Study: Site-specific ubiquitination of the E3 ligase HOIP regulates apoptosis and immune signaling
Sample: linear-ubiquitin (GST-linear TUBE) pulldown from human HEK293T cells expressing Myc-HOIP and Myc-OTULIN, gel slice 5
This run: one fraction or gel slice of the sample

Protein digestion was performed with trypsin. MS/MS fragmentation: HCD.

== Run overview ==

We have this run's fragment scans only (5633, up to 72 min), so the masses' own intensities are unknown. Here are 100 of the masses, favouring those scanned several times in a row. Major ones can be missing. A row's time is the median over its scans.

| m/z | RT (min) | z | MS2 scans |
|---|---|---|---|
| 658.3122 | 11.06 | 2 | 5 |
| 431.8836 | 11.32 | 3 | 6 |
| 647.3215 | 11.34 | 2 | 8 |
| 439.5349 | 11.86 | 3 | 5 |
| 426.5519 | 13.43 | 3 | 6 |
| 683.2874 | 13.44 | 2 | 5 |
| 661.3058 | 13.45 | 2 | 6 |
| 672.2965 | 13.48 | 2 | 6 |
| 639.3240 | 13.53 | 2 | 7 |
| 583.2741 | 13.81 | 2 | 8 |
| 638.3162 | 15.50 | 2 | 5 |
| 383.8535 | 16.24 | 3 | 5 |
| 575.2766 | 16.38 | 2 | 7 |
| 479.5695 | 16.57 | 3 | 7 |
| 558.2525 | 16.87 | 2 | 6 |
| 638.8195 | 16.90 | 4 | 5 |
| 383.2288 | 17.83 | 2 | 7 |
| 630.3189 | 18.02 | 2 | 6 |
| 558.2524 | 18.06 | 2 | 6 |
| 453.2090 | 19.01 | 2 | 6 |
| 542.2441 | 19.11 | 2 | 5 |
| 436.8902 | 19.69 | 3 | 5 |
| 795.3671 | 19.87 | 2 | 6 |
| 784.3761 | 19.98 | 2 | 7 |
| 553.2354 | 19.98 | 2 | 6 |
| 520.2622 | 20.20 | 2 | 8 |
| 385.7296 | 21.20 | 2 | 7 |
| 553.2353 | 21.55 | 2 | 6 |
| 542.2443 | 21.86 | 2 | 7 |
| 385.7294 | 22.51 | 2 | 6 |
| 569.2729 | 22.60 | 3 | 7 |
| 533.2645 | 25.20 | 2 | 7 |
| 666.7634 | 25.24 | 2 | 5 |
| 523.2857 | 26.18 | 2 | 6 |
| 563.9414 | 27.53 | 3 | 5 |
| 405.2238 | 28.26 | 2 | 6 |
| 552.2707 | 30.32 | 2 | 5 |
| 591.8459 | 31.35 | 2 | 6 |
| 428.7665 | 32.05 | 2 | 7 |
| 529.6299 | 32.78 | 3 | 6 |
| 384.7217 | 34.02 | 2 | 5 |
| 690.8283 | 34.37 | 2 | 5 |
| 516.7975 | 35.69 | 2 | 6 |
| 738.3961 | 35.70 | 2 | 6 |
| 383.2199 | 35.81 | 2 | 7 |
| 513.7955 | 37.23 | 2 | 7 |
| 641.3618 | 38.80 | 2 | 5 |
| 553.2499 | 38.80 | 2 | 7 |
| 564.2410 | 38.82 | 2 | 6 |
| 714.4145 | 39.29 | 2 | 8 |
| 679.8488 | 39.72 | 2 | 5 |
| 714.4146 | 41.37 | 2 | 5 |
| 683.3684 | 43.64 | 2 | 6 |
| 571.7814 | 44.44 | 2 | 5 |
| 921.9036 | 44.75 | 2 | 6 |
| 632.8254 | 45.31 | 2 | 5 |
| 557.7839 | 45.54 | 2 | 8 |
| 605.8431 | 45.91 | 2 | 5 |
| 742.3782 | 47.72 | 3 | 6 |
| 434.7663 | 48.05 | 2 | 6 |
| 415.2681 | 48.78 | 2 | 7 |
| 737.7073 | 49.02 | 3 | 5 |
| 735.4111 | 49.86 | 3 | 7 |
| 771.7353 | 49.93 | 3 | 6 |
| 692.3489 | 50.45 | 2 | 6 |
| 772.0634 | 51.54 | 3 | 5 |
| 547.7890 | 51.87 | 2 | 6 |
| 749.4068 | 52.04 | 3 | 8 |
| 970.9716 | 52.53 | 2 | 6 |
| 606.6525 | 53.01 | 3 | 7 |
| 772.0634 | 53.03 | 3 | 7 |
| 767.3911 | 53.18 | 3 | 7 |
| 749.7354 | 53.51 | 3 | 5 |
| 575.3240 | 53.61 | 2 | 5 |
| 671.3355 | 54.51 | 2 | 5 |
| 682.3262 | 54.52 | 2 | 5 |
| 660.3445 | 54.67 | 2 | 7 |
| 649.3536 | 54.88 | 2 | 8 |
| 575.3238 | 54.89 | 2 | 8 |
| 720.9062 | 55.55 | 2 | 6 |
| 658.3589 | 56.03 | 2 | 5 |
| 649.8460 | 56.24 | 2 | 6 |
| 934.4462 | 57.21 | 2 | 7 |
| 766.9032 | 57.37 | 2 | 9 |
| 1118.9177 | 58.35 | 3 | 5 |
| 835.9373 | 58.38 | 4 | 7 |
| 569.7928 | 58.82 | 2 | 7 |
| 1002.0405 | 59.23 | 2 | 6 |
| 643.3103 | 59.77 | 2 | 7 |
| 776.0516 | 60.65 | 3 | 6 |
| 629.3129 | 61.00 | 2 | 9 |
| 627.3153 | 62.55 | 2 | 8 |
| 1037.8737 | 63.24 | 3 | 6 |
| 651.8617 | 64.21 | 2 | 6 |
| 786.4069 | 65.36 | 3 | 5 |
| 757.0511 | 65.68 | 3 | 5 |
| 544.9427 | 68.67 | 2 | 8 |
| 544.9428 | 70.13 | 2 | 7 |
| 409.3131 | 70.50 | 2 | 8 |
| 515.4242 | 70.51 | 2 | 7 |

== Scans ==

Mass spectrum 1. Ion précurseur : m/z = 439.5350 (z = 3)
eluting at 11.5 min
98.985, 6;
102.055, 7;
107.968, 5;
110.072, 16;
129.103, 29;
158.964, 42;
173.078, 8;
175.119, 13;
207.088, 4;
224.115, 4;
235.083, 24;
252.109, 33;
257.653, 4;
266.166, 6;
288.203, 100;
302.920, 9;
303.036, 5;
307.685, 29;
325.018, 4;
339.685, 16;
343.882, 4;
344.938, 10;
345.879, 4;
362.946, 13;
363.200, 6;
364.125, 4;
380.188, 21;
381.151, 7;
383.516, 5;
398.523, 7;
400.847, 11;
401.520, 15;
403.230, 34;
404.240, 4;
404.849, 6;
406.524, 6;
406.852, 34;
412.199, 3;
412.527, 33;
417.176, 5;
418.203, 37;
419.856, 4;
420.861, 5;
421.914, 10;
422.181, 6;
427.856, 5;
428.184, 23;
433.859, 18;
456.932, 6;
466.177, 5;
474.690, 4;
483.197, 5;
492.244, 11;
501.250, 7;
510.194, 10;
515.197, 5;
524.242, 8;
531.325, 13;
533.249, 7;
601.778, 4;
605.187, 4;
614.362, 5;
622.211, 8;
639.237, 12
Identified fragments: y1 +R = 175.119 | y2 +L = 288.203 | y3 +D = 403.230 | y4 +K = 531.325 | y4++ = 266.166 | y5++ +M(+15.99) = 339.685 | y8++ +EEE = 533.249 | y9++ +H = 601.778 | y9+++ = 401.520 | b2 +NH = 252.109 | b3 +E = 381.151 | b4 +E = 510.194 | b5 +E = 639.237 | b8++ +M(+15.99)KD = 515.197 | y4-NH3++ = 257.653 | y5-CH4SO = 614.362 | y5-CH4SO++ = 307.685 | y8-CH4SO++ = 501.250 | y8-H2O++ = 524.242 | b2-NH3 = 235.083 | b3-NH3 = 364.125 | b5-NH3 = 622.211 | a2 = 224.115 | prec-CH4SO+++ = 418.203 | prec-NH3+++ = 433.859 | imm. E = 102.055 | imm. H = 110.072
Top candidate: NHEEEM(+15.99)KDLR
How sure: confident, 99%
Other candidates: none found

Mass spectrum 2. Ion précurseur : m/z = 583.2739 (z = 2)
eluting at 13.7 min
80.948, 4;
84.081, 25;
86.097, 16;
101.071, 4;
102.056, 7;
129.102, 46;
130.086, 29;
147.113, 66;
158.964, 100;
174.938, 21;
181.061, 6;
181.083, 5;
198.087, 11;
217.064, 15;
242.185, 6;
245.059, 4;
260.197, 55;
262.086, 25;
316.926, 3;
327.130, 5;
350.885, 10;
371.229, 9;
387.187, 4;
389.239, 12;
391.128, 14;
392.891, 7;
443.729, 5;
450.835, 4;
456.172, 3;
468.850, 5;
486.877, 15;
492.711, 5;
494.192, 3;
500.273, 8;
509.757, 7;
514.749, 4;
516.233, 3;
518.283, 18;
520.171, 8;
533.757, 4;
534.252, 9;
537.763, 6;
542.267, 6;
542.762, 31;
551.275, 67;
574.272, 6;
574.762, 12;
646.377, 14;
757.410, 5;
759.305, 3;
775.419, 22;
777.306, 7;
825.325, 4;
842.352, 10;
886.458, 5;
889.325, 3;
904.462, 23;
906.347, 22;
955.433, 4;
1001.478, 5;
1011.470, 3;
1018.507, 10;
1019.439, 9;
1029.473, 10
Identified fragments: y1 +K = 147.113 | y2 +L = 260.197 | y3 +E = 389.239 | y4 +E = 518.283 | y5 +K = 646.377 | y6 +E = 775.419 | y7 +E = 904.462 | y8 +N = 1018.507 | y8++ = 509.757 | b2 +M(+15.99)N = 262.086 | b3 +E = 391.128 | b4 +E = 520.171 | b6 +KE = 777.306 | b7 +E = 906.347 | b8 +L = 1019.439 | y1-H2O = 129.102 | y1-NH3 = 130.086 | y2-H2O = 242.185 | y3-H2O = 371.229 | y4-H2O = 500.273 | y6-H2O = 757.410 | y7-H2O = 886.458 | y7-H2O++ = 443.729 | y8-NH3 = 1001.478 | b2-CH4SO = 198.087 | b2-NH3 = 245.059 | b3-CH4SO = 327.130 | b4-CH4SO = 456.172 | b6-H2O = 759.305 | b7-CH4SO = 842.352 | b7-NH3 = 889.325 | b8-CH4SO = 955.433 | prec-CH4SO++ = 551.275 | prec-H2O++ = 574.272 | prec-NH3++ = 574.762 | EEK internal = 387.187 | EEKE internal = 516.233 | imm. K-NH3 = 84.081 | imm. L/I = 86.097 | imm. E = 102.056
Top candidate: M(+15.99)NEEKEELK
How sure: confident, 99%
Other candidates: none found

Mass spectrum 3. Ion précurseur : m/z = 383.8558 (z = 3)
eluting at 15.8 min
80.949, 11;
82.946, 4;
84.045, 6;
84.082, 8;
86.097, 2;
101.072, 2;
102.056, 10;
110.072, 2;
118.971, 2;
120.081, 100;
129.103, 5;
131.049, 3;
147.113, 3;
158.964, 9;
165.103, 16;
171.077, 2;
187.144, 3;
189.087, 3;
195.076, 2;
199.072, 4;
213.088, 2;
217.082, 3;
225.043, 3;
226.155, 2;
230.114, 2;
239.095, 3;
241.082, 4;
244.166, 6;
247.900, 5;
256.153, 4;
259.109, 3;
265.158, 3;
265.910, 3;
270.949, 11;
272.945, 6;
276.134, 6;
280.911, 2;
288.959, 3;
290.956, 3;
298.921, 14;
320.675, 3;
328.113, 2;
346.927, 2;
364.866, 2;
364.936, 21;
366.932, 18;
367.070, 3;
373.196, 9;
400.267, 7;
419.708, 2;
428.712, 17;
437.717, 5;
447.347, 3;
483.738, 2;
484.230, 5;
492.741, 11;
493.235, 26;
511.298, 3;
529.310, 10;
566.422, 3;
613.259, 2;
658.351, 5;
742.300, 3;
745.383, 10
Identified fragments: y1 +K = 147.113 | y2 +P = 244.166 | y3 +R = 400.267 | y4 +E = 529.310 | y4++ = 265.158 | y5 +E = 658.351 | y6 +S = 745.383 | y6++ = 373.196 | y7++ +E = 437.717 | b2 +FQ = 276.134 | y1-H2O = 129.103 | y2-H2O = 226.155 | y4-H2O = 511.298 | y4-H2O++ = 256.153 | y5-H2O++ = 320.675 | y7-H2O++ = 428.712 | y8-H2O++ = 492.741 | y8-NH3++ = 493.235 | b2-NH3 = 259.109 | ES-CO internal = 189.087 | ES-H2O internal = 199.072 | ES internal = 217.082 | imm. E-H2O = 84.045 | imm. K-NH3 = 84.082 | imm. Q = 101.072 | imm. E = 102.056 | imm. F = 120.081
Top candidate: FQESEERPK
How sure: confident, 99%
Other candidates: none found

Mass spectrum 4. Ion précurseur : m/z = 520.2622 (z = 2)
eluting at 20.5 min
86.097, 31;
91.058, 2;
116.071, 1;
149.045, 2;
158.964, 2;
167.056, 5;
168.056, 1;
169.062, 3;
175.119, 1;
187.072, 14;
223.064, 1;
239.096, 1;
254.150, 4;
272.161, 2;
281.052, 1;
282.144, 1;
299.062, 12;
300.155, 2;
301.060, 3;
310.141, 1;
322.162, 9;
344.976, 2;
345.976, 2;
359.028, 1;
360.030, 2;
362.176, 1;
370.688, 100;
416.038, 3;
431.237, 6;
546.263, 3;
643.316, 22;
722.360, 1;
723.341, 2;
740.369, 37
Identified fragments: y1 +R = 175.119 | y3 +QQ = 431.237 | y4 +D = 546.263 | y5 +P = 643.316 | y5++ = 322.162 | y6 +P = 740.369 | y6++ = 370.688 | b2 +EG = 187.072 | b3 +I = 300.155 | y6-H2O = 722.360 | y6-NH3 = 723.341 | y6-NH3++ = 362.176 | b2-H2O = 169.062 | b3-H2O = 282.144 | a3 = 272.161 | PPD internal = 310.141 | imm. L/I = 86.097
Top candidate: EGIPPDQQR
How sure: confident, 99%
Other candidates: none found

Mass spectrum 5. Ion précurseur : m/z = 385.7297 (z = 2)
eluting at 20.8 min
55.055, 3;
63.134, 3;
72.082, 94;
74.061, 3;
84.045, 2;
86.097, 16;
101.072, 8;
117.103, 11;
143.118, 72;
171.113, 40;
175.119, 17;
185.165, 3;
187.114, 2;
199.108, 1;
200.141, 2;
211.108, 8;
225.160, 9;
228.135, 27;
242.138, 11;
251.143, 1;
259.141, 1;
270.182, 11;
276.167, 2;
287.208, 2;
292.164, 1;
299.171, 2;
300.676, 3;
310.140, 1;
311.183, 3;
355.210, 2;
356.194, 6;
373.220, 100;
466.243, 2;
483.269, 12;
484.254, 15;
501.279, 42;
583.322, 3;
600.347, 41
Identified fragments: y1 +R = 175.119 | y2 +T = 276.167 | y3 +P = 373.220 | y4 +Q = 501.279 | y4++ = 251.143 | y5 +V = 600.347 | y5++ = 300.676 | b2 +GL = 171.113 | b3 +V = 270.182 | y2-NH3 = 259.141 | y3-H2O = 355.210 | y3-NH3 = 356.194 | y4-H2O = 483.269 | y4-NH3 = 484.254 | y4-H2O++ = 242.138 | y5-NH3 = 583.322 | y5-NH3++ = 292.164 | a2 = 143.118 | PT internal = 199.108 | VQ-CO internal = 200.141 | VQ internal = 228.135 | imm. V = 72.082 | imm. T = 74.061 | imm. Q-NH3 = 84.045 | imm. L/I = 86.097 | imm. Q = 101.072
Top candidate: GLVQPTR
How sure: confident, 99%
Other candidates: none found

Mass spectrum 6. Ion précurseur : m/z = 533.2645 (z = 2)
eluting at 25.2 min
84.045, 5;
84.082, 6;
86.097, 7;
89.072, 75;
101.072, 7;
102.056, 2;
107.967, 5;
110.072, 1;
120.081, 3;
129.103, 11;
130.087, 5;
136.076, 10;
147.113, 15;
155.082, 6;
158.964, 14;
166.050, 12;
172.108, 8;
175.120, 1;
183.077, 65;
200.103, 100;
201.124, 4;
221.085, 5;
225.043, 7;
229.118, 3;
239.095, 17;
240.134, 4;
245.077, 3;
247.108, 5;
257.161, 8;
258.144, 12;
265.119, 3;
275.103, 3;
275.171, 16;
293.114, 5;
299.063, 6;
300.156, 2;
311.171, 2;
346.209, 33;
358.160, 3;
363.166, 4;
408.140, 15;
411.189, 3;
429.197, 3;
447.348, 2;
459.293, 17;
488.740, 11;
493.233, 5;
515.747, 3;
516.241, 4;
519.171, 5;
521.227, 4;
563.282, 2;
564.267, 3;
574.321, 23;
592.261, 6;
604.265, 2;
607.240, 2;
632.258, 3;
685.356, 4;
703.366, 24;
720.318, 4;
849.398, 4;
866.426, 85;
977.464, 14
Identified fragments: y1 +K = 147.113 | y2 +Q = 275.171 | y3 +A = 346.209 | y4 +I = 459.293 | y5 +D = 574.321 | y6 +E = 703.366 | y7 +Y = 866.426 | b2 +AQ = 200.103 | b3 +Y = 363.166 | b5 +ED = 607.240 | b6 +I = 720.318 | y1-H2O = 129.103 | y1-NH3 = 130.087 | y2-H2O = 257.161 | y2-NH3 = 258.144 | y6-H2O = 685.356 | y7-NH3 = 849.398 | y8-NH3 = 977.464 | y8-H2O++ = 488.740 | b2-NH3 = 183.077 | a2 = 172.108 | DI-CO internal = 201.124 | DI internal = 229.118 | ED internal = 245.077 | YE-CO internal = 265.119 | YE-H2O internal = 275.103 | YE internal = 293.114 | DIA internal = 300.156 | EDI internal = 358.160 | YED internal = 408.140 | EDIA internal = 429.197 | YEDI internal = 521.227 | imm. E-H2O = 84.045 | imm. K-NH3 = 84.082 | imm. L/I = 86.097 | imm. Q = 101.072 | imm. E = 102.056 | imm. Y = 136.076
Top candidate: AQYEDIAQK
How sure: confident, 99%
Other candidates: none found

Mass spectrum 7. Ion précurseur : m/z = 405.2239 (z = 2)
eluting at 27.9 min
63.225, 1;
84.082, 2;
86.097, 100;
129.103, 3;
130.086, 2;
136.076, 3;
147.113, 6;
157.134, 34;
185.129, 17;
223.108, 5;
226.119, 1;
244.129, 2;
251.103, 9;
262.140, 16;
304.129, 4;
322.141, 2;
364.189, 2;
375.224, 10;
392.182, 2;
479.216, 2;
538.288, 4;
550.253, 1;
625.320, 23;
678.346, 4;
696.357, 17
Identified fragments: y1 +K = 147.113 | y2 +D = 262.140 | y3 +L = 375.224 | y4 +Y = 538.288 | y5 +S = 625.320 | y6 +A = 696.357 | b2 +LA = 185.129 | y1-H2O = 129.103 | y1-NH3 = 130.086 | y2-H2O = 244.129 | y6-H2O = 678.346 | a2 = 157.134 | SY-CO internal = 223.108 | SY internal = 251.103 | ASY-H2O internal = 304.129 | ASY internal = 322.141 | SYL internal = 364.189 | YLD internal = 392.182 | SYLD internal = 479.216 | imm. K-NH3 = 84.082 | imm. L/I = 86.097 | imm. Y = 136.076
Top candidate: LASYLDK
How sure: confident, 99%
Other candidates: none found

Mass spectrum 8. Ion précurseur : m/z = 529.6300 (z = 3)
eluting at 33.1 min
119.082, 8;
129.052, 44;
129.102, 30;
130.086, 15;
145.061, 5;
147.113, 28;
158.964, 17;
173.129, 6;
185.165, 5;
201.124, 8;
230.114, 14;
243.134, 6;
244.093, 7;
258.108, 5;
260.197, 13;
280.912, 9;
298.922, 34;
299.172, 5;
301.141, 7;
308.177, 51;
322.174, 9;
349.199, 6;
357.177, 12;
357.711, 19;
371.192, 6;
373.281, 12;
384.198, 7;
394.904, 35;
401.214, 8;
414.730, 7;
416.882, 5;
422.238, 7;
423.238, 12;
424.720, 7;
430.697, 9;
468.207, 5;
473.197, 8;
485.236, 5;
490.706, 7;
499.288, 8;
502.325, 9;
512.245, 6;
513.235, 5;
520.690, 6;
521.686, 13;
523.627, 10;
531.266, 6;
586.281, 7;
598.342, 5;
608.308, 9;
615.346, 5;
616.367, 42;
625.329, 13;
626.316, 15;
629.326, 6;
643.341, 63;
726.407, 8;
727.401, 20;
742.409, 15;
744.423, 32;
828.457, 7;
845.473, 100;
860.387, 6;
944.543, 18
Identified fragments: y1 +K = 147.113 | y2 +I = 260.197 | y6 = 744.423 | y7 +T = 845.473 | y7++ = 423.238 | b5 = 629.326 | b6 +L = 742.409 | y1-H2O = 129.102 | y1-NH3 = 130.086 | y6-NH3 = 727.401 | y7-NH3++ = 414.730 | prec-H2O+++ = 523.627 | LEN internal = 357.177 | LENQ internal = 485.236
Top candidate: KENKELTLENQIK
How sure: probable, 90%
Other candidates: none found

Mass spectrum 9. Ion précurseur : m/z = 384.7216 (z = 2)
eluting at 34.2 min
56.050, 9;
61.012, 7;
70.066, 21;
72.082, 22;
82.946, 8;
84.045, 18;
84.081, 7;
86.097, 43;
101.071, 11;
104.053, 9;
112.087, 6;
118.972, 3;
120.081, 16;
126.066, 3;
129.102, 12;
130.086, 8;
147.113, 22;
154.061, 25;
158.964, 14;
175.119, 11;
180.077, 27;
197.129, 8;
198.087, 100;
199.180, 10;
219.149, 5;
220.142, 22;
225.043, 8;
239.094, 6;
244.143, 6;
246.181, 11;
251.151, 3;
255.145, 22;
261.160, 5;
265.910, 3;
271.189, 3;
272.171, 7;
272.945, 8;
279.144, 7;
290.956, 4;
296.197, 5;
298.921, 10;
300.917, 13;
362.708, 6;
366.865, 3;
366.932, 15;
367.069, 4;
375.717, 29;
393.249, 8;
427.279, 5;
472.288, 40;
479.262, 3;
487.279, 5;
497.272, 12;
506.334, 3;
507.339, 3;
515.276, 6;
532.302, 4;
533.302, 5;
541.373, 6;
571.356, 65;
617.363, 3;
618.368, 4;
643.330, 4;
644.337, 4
Identified fragments: y1 +R = 175.119 | y2 +P = 272.171 | y4 +SI = 472.288 | b5 = 497.272 | y2-NH3 = 255.145 | b3-H2O = 279.144 | b5-H2O = 479.262 | prec-H2O++ = 375.717 | imm. P = 70.066 | imm. Q-NH3 = 84.045 | imm. L/I = 86.097 | imm. Q = 101.071 | imm. R-NH3 = 112.087
Top candidate: APQSIPR
How sure: possible, 60%
Other candidates: PQATVPR (unlikely, 15%)
Probable co-eluting peptide: LRGGMQIFVK (3+), giving y1 = 147.113 | y2 = 246.181 | y3 = 393.249 | y4 = 506.334 | b5 = 515.276 | b6 = 643.330

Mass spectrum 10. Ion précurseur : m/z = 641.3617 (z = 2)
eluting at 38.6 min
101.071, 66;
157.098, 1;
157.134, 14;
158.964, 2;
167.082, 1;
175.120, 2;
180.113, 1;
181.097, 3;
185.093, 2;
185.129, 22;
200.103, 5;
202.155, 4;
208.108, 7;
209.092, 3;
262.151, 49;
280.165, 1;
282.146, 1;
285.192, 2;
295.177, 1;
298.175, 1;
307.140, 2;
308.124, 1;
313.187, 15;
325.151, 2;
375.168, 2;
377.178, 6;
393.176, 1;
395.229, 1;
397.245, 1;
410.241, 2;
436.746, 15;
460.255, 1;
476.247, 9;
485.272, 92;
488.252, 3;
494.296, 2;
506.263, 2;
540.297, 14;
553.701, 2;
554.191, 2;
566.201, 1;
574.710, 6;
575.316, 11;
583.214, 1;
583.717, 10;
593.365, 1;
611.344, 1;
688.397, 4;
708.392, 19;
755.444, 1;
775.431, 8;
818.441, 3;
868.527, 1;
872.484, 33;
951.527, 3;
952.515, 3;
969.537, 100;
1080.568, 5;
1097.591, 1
Identified fragments: y1 +R = 175.120 | y2 +S = 262.151 | y3 +D = 377.178 | y4 +V = 476.247 | y5 +V = 575.316 | y6 +L = 688.397 | y7 +S = 775.431 | y8 +P = 872.484 | y8++ = 436.746 | y9 +P = 969.537 | y9++ = 485.272 | y10 +Q = 1097.591 | b2 +LA = 185.129 | b3 +Q = 313.187 | b4 +P = 410.241 | y9-H2O = 951.527 | y9-NH3 = 952.515 | y10-NH3 = 1080.568 | y10-H2O++ = 540.297 | b3-H2O = 295.177 | a2 = 157.134 | a3 = 285.192 | PS-CO internal = 157.098 | PS-H2O internal = 167.082 | PS internal = 185.093 | AQ internal = 200.103 | PSL-H2O internal = 280.165 | PPS internal = 282.146 | PSL internal = 298.175 | PPSL internal = 395.229 | PSLV internal = 397.245 | PPSLV internal = 494.296 | PPSLVV internal = 593.365 | PSLVVD internal = 611.344 | imm. Q = 101.071
Top candidate: LAQPPSLVVDSR
How sure: confident, 99%
Other candidates: none found

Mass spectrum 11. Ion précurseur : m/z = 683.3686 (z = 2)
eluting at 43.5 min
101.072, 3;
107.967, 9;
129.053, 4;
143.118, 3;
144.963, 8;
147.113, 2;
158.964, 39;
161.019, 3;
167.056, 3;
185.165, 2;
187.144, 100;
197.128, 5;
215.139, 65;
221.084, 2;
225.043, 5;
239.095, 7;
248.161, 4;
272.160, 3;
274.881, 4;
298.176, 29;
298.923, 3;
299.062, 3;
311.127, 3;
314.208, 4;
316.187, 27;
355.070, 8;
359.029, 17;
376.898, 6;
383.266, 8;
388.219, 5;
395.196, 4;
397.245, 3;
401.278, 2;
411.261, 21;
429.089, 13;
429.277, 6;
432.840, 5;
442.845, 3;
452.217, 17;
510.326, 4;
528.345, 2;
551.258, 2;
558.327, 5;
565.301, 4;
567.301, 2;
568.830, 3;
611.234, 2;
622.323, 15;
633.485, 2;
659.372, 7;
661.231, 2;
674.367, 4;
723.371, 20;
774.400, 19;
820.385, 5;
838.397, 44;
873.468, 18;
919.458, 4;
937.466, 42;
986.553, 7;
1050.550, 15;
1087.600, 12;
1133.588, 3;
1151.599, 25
Identified fragments: y1 +K = 147.113 | y2 +T = 248.161 | y3 +M(+15.99) = 395.196 | y4 +G = 452.217 | y5 +I = 565.301 | y6 +G = 622.323 | y7 +T = 723.371 | y8 +D = 838.397 | y9 +V = 937.466 | y10 +I = 1050.550 | y11 +T = 1151.599 | b2 +TL = 215.139 | b3 +T = 316.187 | b5 +IV = 528.345 | y4-CH4SO = 388.219 | y6-CH4SO = 558.327 | y7-CH4SO = 659.372 | y8-CH4SO = 774.400 | y8-H2O = 820.385 | y9-CH4SO = 873.468 | y9-H2O = 919.458 | y10-CH4SO = 986.553 | y11-CH4SO = 1087.600 | y11-H2O = 1133.588 | y11-H2O++ = 567.301 | b2-H2O = 197.128 | b3-H2O = 298.176 | b4-H2O = 411.261 | b5-H2O = 510.326 | a2 = 187.144 | prec-H2O++ = 674.367 | TGI internal = 272.160 | TIV internal = 314.208
Top candidate: TLTIVDTGIGM(+15.99)TK
How sure: possible, 50%
Other candidates: TLTLVDTGIGM(+15.99)TK (possible, 50%)

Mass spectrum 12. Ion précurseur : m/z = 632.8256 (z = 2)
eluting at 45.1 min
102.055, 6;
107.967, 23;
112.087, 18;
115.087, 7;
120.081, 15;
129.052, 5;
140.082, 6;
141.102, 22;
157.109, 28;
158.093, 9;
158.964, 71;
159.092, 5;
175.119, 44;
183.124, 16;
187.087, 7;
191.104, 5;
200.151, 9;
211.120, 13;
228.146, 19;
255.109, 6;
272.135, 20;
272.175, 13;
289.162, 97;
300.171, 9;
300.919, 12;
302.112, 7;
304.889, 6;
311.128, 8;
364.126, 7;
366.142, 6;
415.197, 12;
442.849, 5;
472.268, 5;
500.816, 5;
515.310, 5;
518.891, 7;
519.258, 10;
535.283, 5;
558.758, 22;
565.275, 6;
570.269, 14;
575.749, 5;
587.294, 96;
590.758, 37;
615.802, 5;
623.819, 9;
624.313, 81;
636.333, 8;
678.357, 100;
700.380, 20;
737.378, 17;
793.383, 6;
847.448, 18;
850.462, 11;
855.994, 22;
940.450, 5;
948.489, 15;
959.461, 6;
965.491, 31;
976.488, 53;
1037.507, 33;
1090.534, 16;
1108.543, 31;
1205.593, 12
Identified fragments: y1 +R = 175.119 | y2 +N = 289.162 | y4 +FE = 565.275 | y5 +L = 678.357 | y6 +D = 793.383 | y7 +F = 940.450 | y8 +P = 1037.507 | y8++ = 519.258 | y9 +A = 1108.543 | b2 +RA = 228.146 | b4 +PF = 472.268 | b5 +D = 587.294 | b6 +L = 700.380 | b7 +F = 847.448 | b8 +E = 976.488 | b9 +N = 1090.534 | y1-H2O = 157.109 | y1-NH3 = 158.093 | y2-NH3 = 272.135 | b2-NH3 = 211.120 | b5-NH3 = 570.269 | b8-NH3 = 959.461 | a2 = 200.151 | a8 = 948.489 | prec-H2O++ = 623.819 | prec-NH3++ = 624.313 | imm. E = 102.055 | imm. R-NH3 = 112.087 | imm. F = 120.081
Top candidate: RAPFDLFENR
How sure: confident, 99%
Other candidates: none found

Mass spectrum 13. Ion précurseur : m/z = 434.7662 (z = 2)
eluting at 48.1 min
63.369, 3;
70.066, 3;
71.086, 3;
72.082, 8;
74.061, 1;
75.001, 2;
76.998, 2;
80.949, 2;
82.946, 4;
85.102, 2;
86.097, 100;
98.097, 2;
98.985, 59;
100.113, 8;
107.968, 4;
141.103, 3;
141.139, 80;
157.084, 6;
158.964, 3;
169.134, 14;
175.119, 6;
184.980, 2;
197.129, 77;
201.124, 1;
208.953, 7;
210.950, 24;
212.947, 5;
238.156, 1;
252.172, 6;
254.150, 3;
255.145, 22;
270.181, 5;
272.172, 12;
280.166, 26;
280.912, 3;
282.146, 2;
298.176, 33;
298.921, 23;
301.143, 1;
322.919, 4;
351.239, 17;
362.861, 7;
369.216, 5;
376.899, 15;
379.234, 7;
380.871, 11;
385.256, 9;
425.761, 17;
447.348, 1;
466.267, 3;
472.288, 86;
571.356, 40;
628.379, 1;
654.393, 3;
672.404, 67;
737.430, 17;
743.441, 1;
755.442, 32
Identified fragments: y1 +R = 175.119 | y2 +P = 272.172 | y4 +IS = 472.288 | y5 +V = 571.356 | y7 +SP = 755.442 | b2 +LS = 201.124 | b3 +P = 298.176 | y2-NH3 = 255.145 | y7-H2O = 737.430 | y7-H2O++ = 369.216 | b3-H2O = 280.166 | b4-H2O = 379.234 | a3 = 270.181 | prec-H2O++ = 425.761 | PV-CO internal = 169.134 | PV internal = 197.129 | imm. P = 70.066 | imm. V = 72.082 | imm. L/I = 86.097
Top candidate: LSPVISPR
How sure: probable, 85%
Other candidates: LSPVSIPR (unlikely, 10%)

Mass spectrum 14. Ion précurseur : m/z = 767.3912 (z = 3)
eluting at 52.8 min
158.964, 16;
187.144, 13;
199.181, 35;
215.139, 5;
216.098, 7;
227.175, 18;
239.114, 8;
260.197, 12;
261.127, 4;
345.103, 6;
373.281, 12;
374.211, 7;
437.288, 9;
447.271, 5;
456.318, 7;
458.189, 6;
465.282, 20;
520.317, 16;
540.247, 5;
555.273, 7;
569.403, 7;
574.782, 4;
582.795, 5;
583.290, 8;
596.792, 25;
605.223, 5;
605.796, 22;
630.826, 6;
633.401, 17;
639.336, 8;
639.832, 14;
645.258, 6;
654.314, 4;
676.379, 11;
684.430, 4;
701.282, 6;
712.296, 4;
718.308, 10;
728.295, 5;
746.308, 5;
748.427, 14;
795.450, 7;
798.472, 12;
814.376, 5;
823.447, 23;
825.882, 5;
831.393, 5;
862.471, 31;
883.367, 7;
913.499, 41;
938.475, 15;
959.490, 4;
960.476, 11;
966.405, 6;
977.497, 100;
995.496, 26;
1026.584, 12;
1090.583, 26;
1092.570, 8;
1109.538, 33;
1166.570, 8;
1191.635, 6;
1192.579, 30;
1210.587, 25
Identified fragments: y2 +IK = 260.197 | y3 +L = 373.281 | y3++ = 187.144 | y4 +M(+15.99) = 520.317 | y5 +I = 633.401 | y6 +D = 748.427 | y7 +N = 862.471 | y8 +D = 977.497 | y9 +L = 1090.583 | y10 +T = 1191.635 | b2 +II = 227.175 | b4 +TH = 465.282 | b6 +PN = 676.379 | b7 +F = 823.447 | b8 +N(+0.98) = 938.475 | b9 +G = 995.496 | b10 +N = 1109.538 | b10++ = 555.273 | b11 +T = 1210.587 | b11++ = 605.796 | y4-CH4SO = 456.318 | y5-CH4SO = 569.403 | y6-CH4SO = 684.430 | y7-CH4SO = 798.472 | y8-CH4SO = 913.499 | y8-H2O = 959.490 | y8-NH3 = 960.476 | y9-CH4SO = 1026.584 | b4-H2O = 447.271 | b11-H2O = 1192.579 | b11-H2O++ = 596.792 | a2 = 199.181 | a4 = 437.288 | a7 = 795.450 | IT internal = 215.139 | NT internal = 216.098 | TH internal = 239.114 | IM(+15.99) internal = 261.127 | DND internal = 345.103 | IM(+15.99)L internal = 374.211 | LDND internal = 458.189
Top candidate: IITHPNFN(+0.98)GNTLDNDIM(+15.99)LIK
How sure: confident, 99%
Other candidates: none found

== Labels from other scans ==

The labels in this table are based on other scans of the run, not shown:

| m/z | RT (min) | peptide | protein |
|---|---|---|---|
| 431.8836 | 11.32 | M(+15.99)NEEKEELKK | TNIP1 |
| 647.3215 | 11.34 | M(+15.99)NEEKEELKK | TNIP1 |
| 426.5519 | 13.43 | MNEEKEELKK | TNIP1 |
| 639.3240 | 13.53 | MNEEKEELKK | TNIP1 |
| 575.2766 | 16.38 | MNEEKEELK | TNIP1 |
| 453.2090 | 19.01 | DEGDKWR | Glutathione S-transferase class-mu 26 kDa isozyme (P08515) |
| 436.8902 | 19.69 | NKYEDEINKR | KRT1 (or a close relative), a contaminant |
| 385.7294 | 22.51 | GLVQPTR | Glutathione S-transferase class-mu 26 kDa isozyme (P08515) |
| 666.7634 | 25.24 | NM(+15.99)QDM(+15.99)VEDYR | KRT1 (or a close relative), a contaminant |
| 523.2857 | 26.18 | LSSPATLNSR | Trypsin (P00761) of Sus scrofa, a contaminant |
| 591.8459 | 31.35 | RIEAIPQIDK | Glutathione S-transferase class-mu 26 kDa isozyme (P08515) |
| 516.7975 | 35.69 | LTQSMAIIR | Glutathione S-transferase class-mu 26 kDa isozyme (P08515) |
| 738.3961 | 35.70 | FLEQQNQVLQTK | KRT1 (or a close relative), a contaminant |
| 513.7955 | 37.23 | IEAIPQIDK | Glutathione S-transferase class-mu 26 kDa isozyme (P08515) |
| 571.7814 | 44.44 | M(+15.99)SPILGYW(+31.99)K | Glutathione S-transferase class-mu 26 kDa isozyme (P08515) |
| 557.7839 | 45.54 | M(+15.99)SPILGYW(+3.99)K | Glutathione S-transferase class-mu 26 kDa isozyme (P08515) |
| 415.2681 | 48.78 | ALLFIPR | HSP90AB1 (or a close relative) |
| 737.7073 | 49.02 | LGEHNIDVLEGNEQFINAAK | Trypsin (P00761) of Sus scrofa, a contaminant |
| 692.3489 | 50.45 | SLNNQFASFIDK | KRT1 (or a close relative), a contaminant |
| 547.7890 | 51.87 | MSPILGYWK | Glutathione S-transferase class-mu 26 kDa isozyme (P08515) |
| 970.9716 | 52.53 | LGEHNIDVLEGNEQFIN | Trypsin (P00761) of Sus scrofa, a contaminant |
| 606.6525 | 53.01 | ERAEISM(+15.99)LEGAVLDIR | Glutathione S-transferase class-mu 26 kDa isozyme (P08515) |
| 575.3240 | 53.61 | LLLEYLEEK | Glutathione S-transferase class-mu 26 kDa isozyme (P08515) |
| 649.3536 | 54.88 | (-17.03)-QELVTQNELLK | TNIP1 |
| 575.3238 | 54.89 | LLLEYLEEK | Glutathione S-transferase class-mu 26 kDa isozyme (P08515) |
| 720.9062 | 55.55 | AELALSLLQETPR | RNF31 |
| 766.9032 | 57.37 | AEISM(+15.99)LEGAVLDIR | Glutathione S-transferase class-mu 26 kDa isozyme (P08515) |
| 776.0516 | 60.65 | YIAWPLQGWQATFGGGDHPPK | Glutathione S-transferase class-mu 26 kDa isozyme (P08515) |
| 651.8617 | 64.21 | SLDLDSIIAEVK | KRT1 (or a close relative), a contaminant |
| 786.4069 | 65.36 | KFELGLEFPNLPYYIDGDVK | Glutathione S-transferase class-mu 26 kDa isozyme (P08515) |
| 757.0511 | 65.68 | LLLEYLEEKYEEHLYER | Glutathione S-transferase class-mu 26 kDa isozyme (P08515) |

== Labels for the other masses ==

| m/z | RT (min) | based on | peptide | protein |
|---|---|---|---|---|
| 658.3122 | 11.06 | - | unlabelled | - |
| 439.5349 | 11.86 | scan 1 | NHEEEM(+15.99)KDLR | KRT10 (or a close relative), a contaminant |
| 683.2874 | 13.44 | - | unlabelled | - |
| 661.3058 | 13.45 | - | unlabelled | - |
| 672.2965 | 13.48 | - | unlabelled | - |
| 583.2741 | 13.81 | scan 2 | M(+15.99)NEEKEELK | TNIP1 |
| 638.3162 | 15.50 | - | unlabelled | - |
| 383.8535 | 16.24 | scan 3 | FQESEERPK | HSPA4 |
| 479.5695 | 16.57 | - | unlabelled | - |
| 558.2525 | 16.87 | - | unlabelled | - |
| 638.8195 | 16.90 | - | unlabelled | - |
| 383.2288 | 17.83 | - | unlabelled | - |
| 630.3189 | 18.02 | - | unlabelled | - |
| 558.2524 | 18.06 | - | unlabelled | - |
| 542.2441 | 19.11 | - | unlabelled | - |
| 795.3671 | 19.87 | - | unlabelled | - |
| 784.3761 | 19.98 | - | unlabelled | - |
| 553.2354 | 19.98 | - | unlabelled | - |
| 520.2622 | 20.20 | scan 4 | EGIPPDQQR | UBC (or a close relative) |
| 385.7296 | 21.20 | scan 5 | GLVQPTR | Glutathione S-transferase class-mu 26 kDa isozyme (P08515) |
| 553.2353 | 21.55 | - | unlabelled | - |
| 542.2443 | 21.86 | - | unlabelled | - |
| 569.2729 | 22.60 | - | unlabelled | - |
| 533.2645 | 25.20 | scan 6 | AQYEDIAQK | KRT1 (or a close relative), a contaminant |
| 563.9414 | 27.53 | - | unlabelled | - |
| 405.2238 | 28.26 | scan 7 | LASYLDK | KRT16 (or a close relative), a contaminant |
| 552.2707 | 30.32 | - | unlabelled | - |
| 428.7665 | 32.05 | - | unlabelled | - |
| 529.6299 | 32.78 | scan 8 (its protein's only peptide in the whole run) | KENKELTLENQIK | JMJD1C (rests on one peptide) |
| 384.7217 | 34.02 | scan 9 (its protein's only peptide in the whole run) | APQSIPR (uncertain) | ATG9A, if the peptide is right (rests on one peptide) |
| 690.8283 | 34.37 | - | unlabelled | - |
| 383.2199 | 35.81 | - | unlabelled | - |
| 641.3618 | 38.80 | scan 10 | LAQPPSLVVDSR | RNF31 |
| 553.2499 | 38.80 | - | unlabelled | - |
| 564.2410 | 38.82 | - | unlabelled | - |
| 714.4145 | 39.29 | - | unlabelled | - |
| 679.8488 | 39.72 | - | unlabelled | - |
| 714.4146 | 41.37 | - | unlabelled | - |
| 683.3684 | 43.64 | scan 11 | TLTIVDTGIGM(+15.99)TK (I or L uncertain) | HSP90AB1 (or a close relative) |
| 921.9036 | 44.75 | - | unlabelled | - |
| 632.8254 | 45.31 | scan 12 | RAPFDLFENR | HSP90AA1 |
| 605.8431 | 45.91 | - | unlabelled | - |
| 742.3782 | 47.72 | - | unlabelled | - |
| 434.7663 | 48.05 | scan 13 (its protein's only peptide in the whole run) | LSPVISPR | PDE4D (or a close relative) (rests on one peptide) |
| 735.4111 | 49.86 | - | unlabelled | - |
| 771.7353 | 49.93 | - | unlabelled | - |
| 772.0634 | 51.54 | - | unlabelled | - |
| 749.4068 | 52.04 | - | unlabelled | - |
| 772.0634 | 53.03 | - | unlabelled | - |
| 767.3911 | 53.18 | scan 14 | IITHPNFN(+0.98)GNTLDNDIM(+15.99)LIK | Trypsin (P00761) of Sus scrofa, a contaminant |
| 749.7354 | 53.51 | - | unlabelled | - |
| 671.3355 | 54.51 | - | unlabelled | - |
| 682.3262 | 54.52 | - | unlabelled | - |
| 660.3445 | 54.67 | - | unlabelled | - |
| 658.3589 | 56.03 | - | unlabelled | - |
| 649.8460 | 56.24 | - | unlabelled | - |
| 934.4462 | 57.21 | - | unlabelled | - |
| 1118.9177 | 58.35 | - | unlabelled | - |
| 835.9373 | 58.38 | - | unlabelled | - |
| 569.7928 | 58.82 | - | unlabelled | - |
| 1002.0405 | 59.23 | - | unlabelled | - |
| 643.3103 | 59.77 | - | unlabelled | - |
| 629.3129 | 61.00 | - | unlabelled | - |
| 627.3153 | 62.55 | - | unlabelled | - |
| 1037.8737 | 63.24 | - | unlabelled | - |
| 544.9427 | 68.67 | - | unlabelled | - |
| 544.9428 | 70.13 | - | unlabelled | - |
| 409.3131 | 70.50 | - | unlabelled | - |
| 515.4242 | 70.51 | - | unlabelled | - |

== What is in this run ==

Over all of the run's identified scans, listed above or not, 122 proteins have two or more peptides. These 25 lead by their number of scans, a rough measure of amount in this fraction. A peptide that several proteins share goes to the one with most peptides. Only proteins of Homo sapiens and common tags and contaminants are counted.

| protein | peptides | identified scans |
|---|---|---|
| TNFAIP3-interacting protein 1 (TNIP1, Q15025) | 9 | 269 |
| Glutathione S-transferase class-mu 26 kDa isozyme (P08515, Schistosoma japonicum) | 30 | 254 |
| Keratin, type II cytoskeletal 1 (KRT1, P04264), a common contaminant | 39 | 152 |
| Polyubiquitin-C (UBC, P0CG48) (or a close relative) | 12 | 146 |
| E3 ubiquitin-protein ligase RNF31 (RNF31, Q96EP0) | 44 | 128 |
| Trypsin (P00761, Sus scrofa), a common contaminant | 19 | 112 |
| Keratin, type I cytoskeletal 10 (KRT10, P13645), a common contaminant | 29 | 109 |
| Heat shock protein HSP 90-beta (HSP90AB1, P08238) | 34 | 95 |
| Keratin, type I cytoskeletal 9 (KRT9, P35527), a common contaminant | 27 | 79 |
| Keratin, type II cytoskeletal 2 epidermal (KRT2, P35908), a common contaminant | 31 | 74 |
| C-1-tetrahydrofolate synthase, cytoplasmic (MTHFD1, P11586) | 35 | 56 |
| Transitional endoplasmic reticulum ATPase (VCP, P55072) | 23 | 39 |
| Heat shock 70 kDa protein 1A (HSPA1A, P0DMV8) | 19 | 33 |
| Heat shock protein HSP 90-alpha (HSP90AA1, P07900) | 14 | 31 |
| Programmed cell death 6-interacting protein (PDCD6IP, Q8WUM4) | 25 | 29 |
| ATP-citrate synthase (ACLY, P53396) | 18 | 25 |
| Keratin, type I cytoskeletal 16 (KRT16, P08779), a common contaminant | 10 | 24 |
| Transcription intermediary factor 1-beta (TRIM28, Q13263) | 14 | 22 |
| Elongation factor 2 (EEF2, P13639) | 14 | 19 |
| Staphylococcal nuclease domain-containing protein 1 (SND1, Q7KZF4) | 15 | 18 |
| Ubiquitin thioesterase otulin (OTULIN, Q96BN8) | 11 | 18 |
| Hexokinase-1 (HK1, P19367) | 16 | 17 |
| Sodium/potassium-transporting ATPase subunit alpha-1 (ATP1A1, P05023) | 15 | 17 |
| Exportin-2 (CSE1L, P55060) | 14 | 16 |
| Heat shock 70 kDa protein 4 (HSPA4, P34932) | 14 | 16 |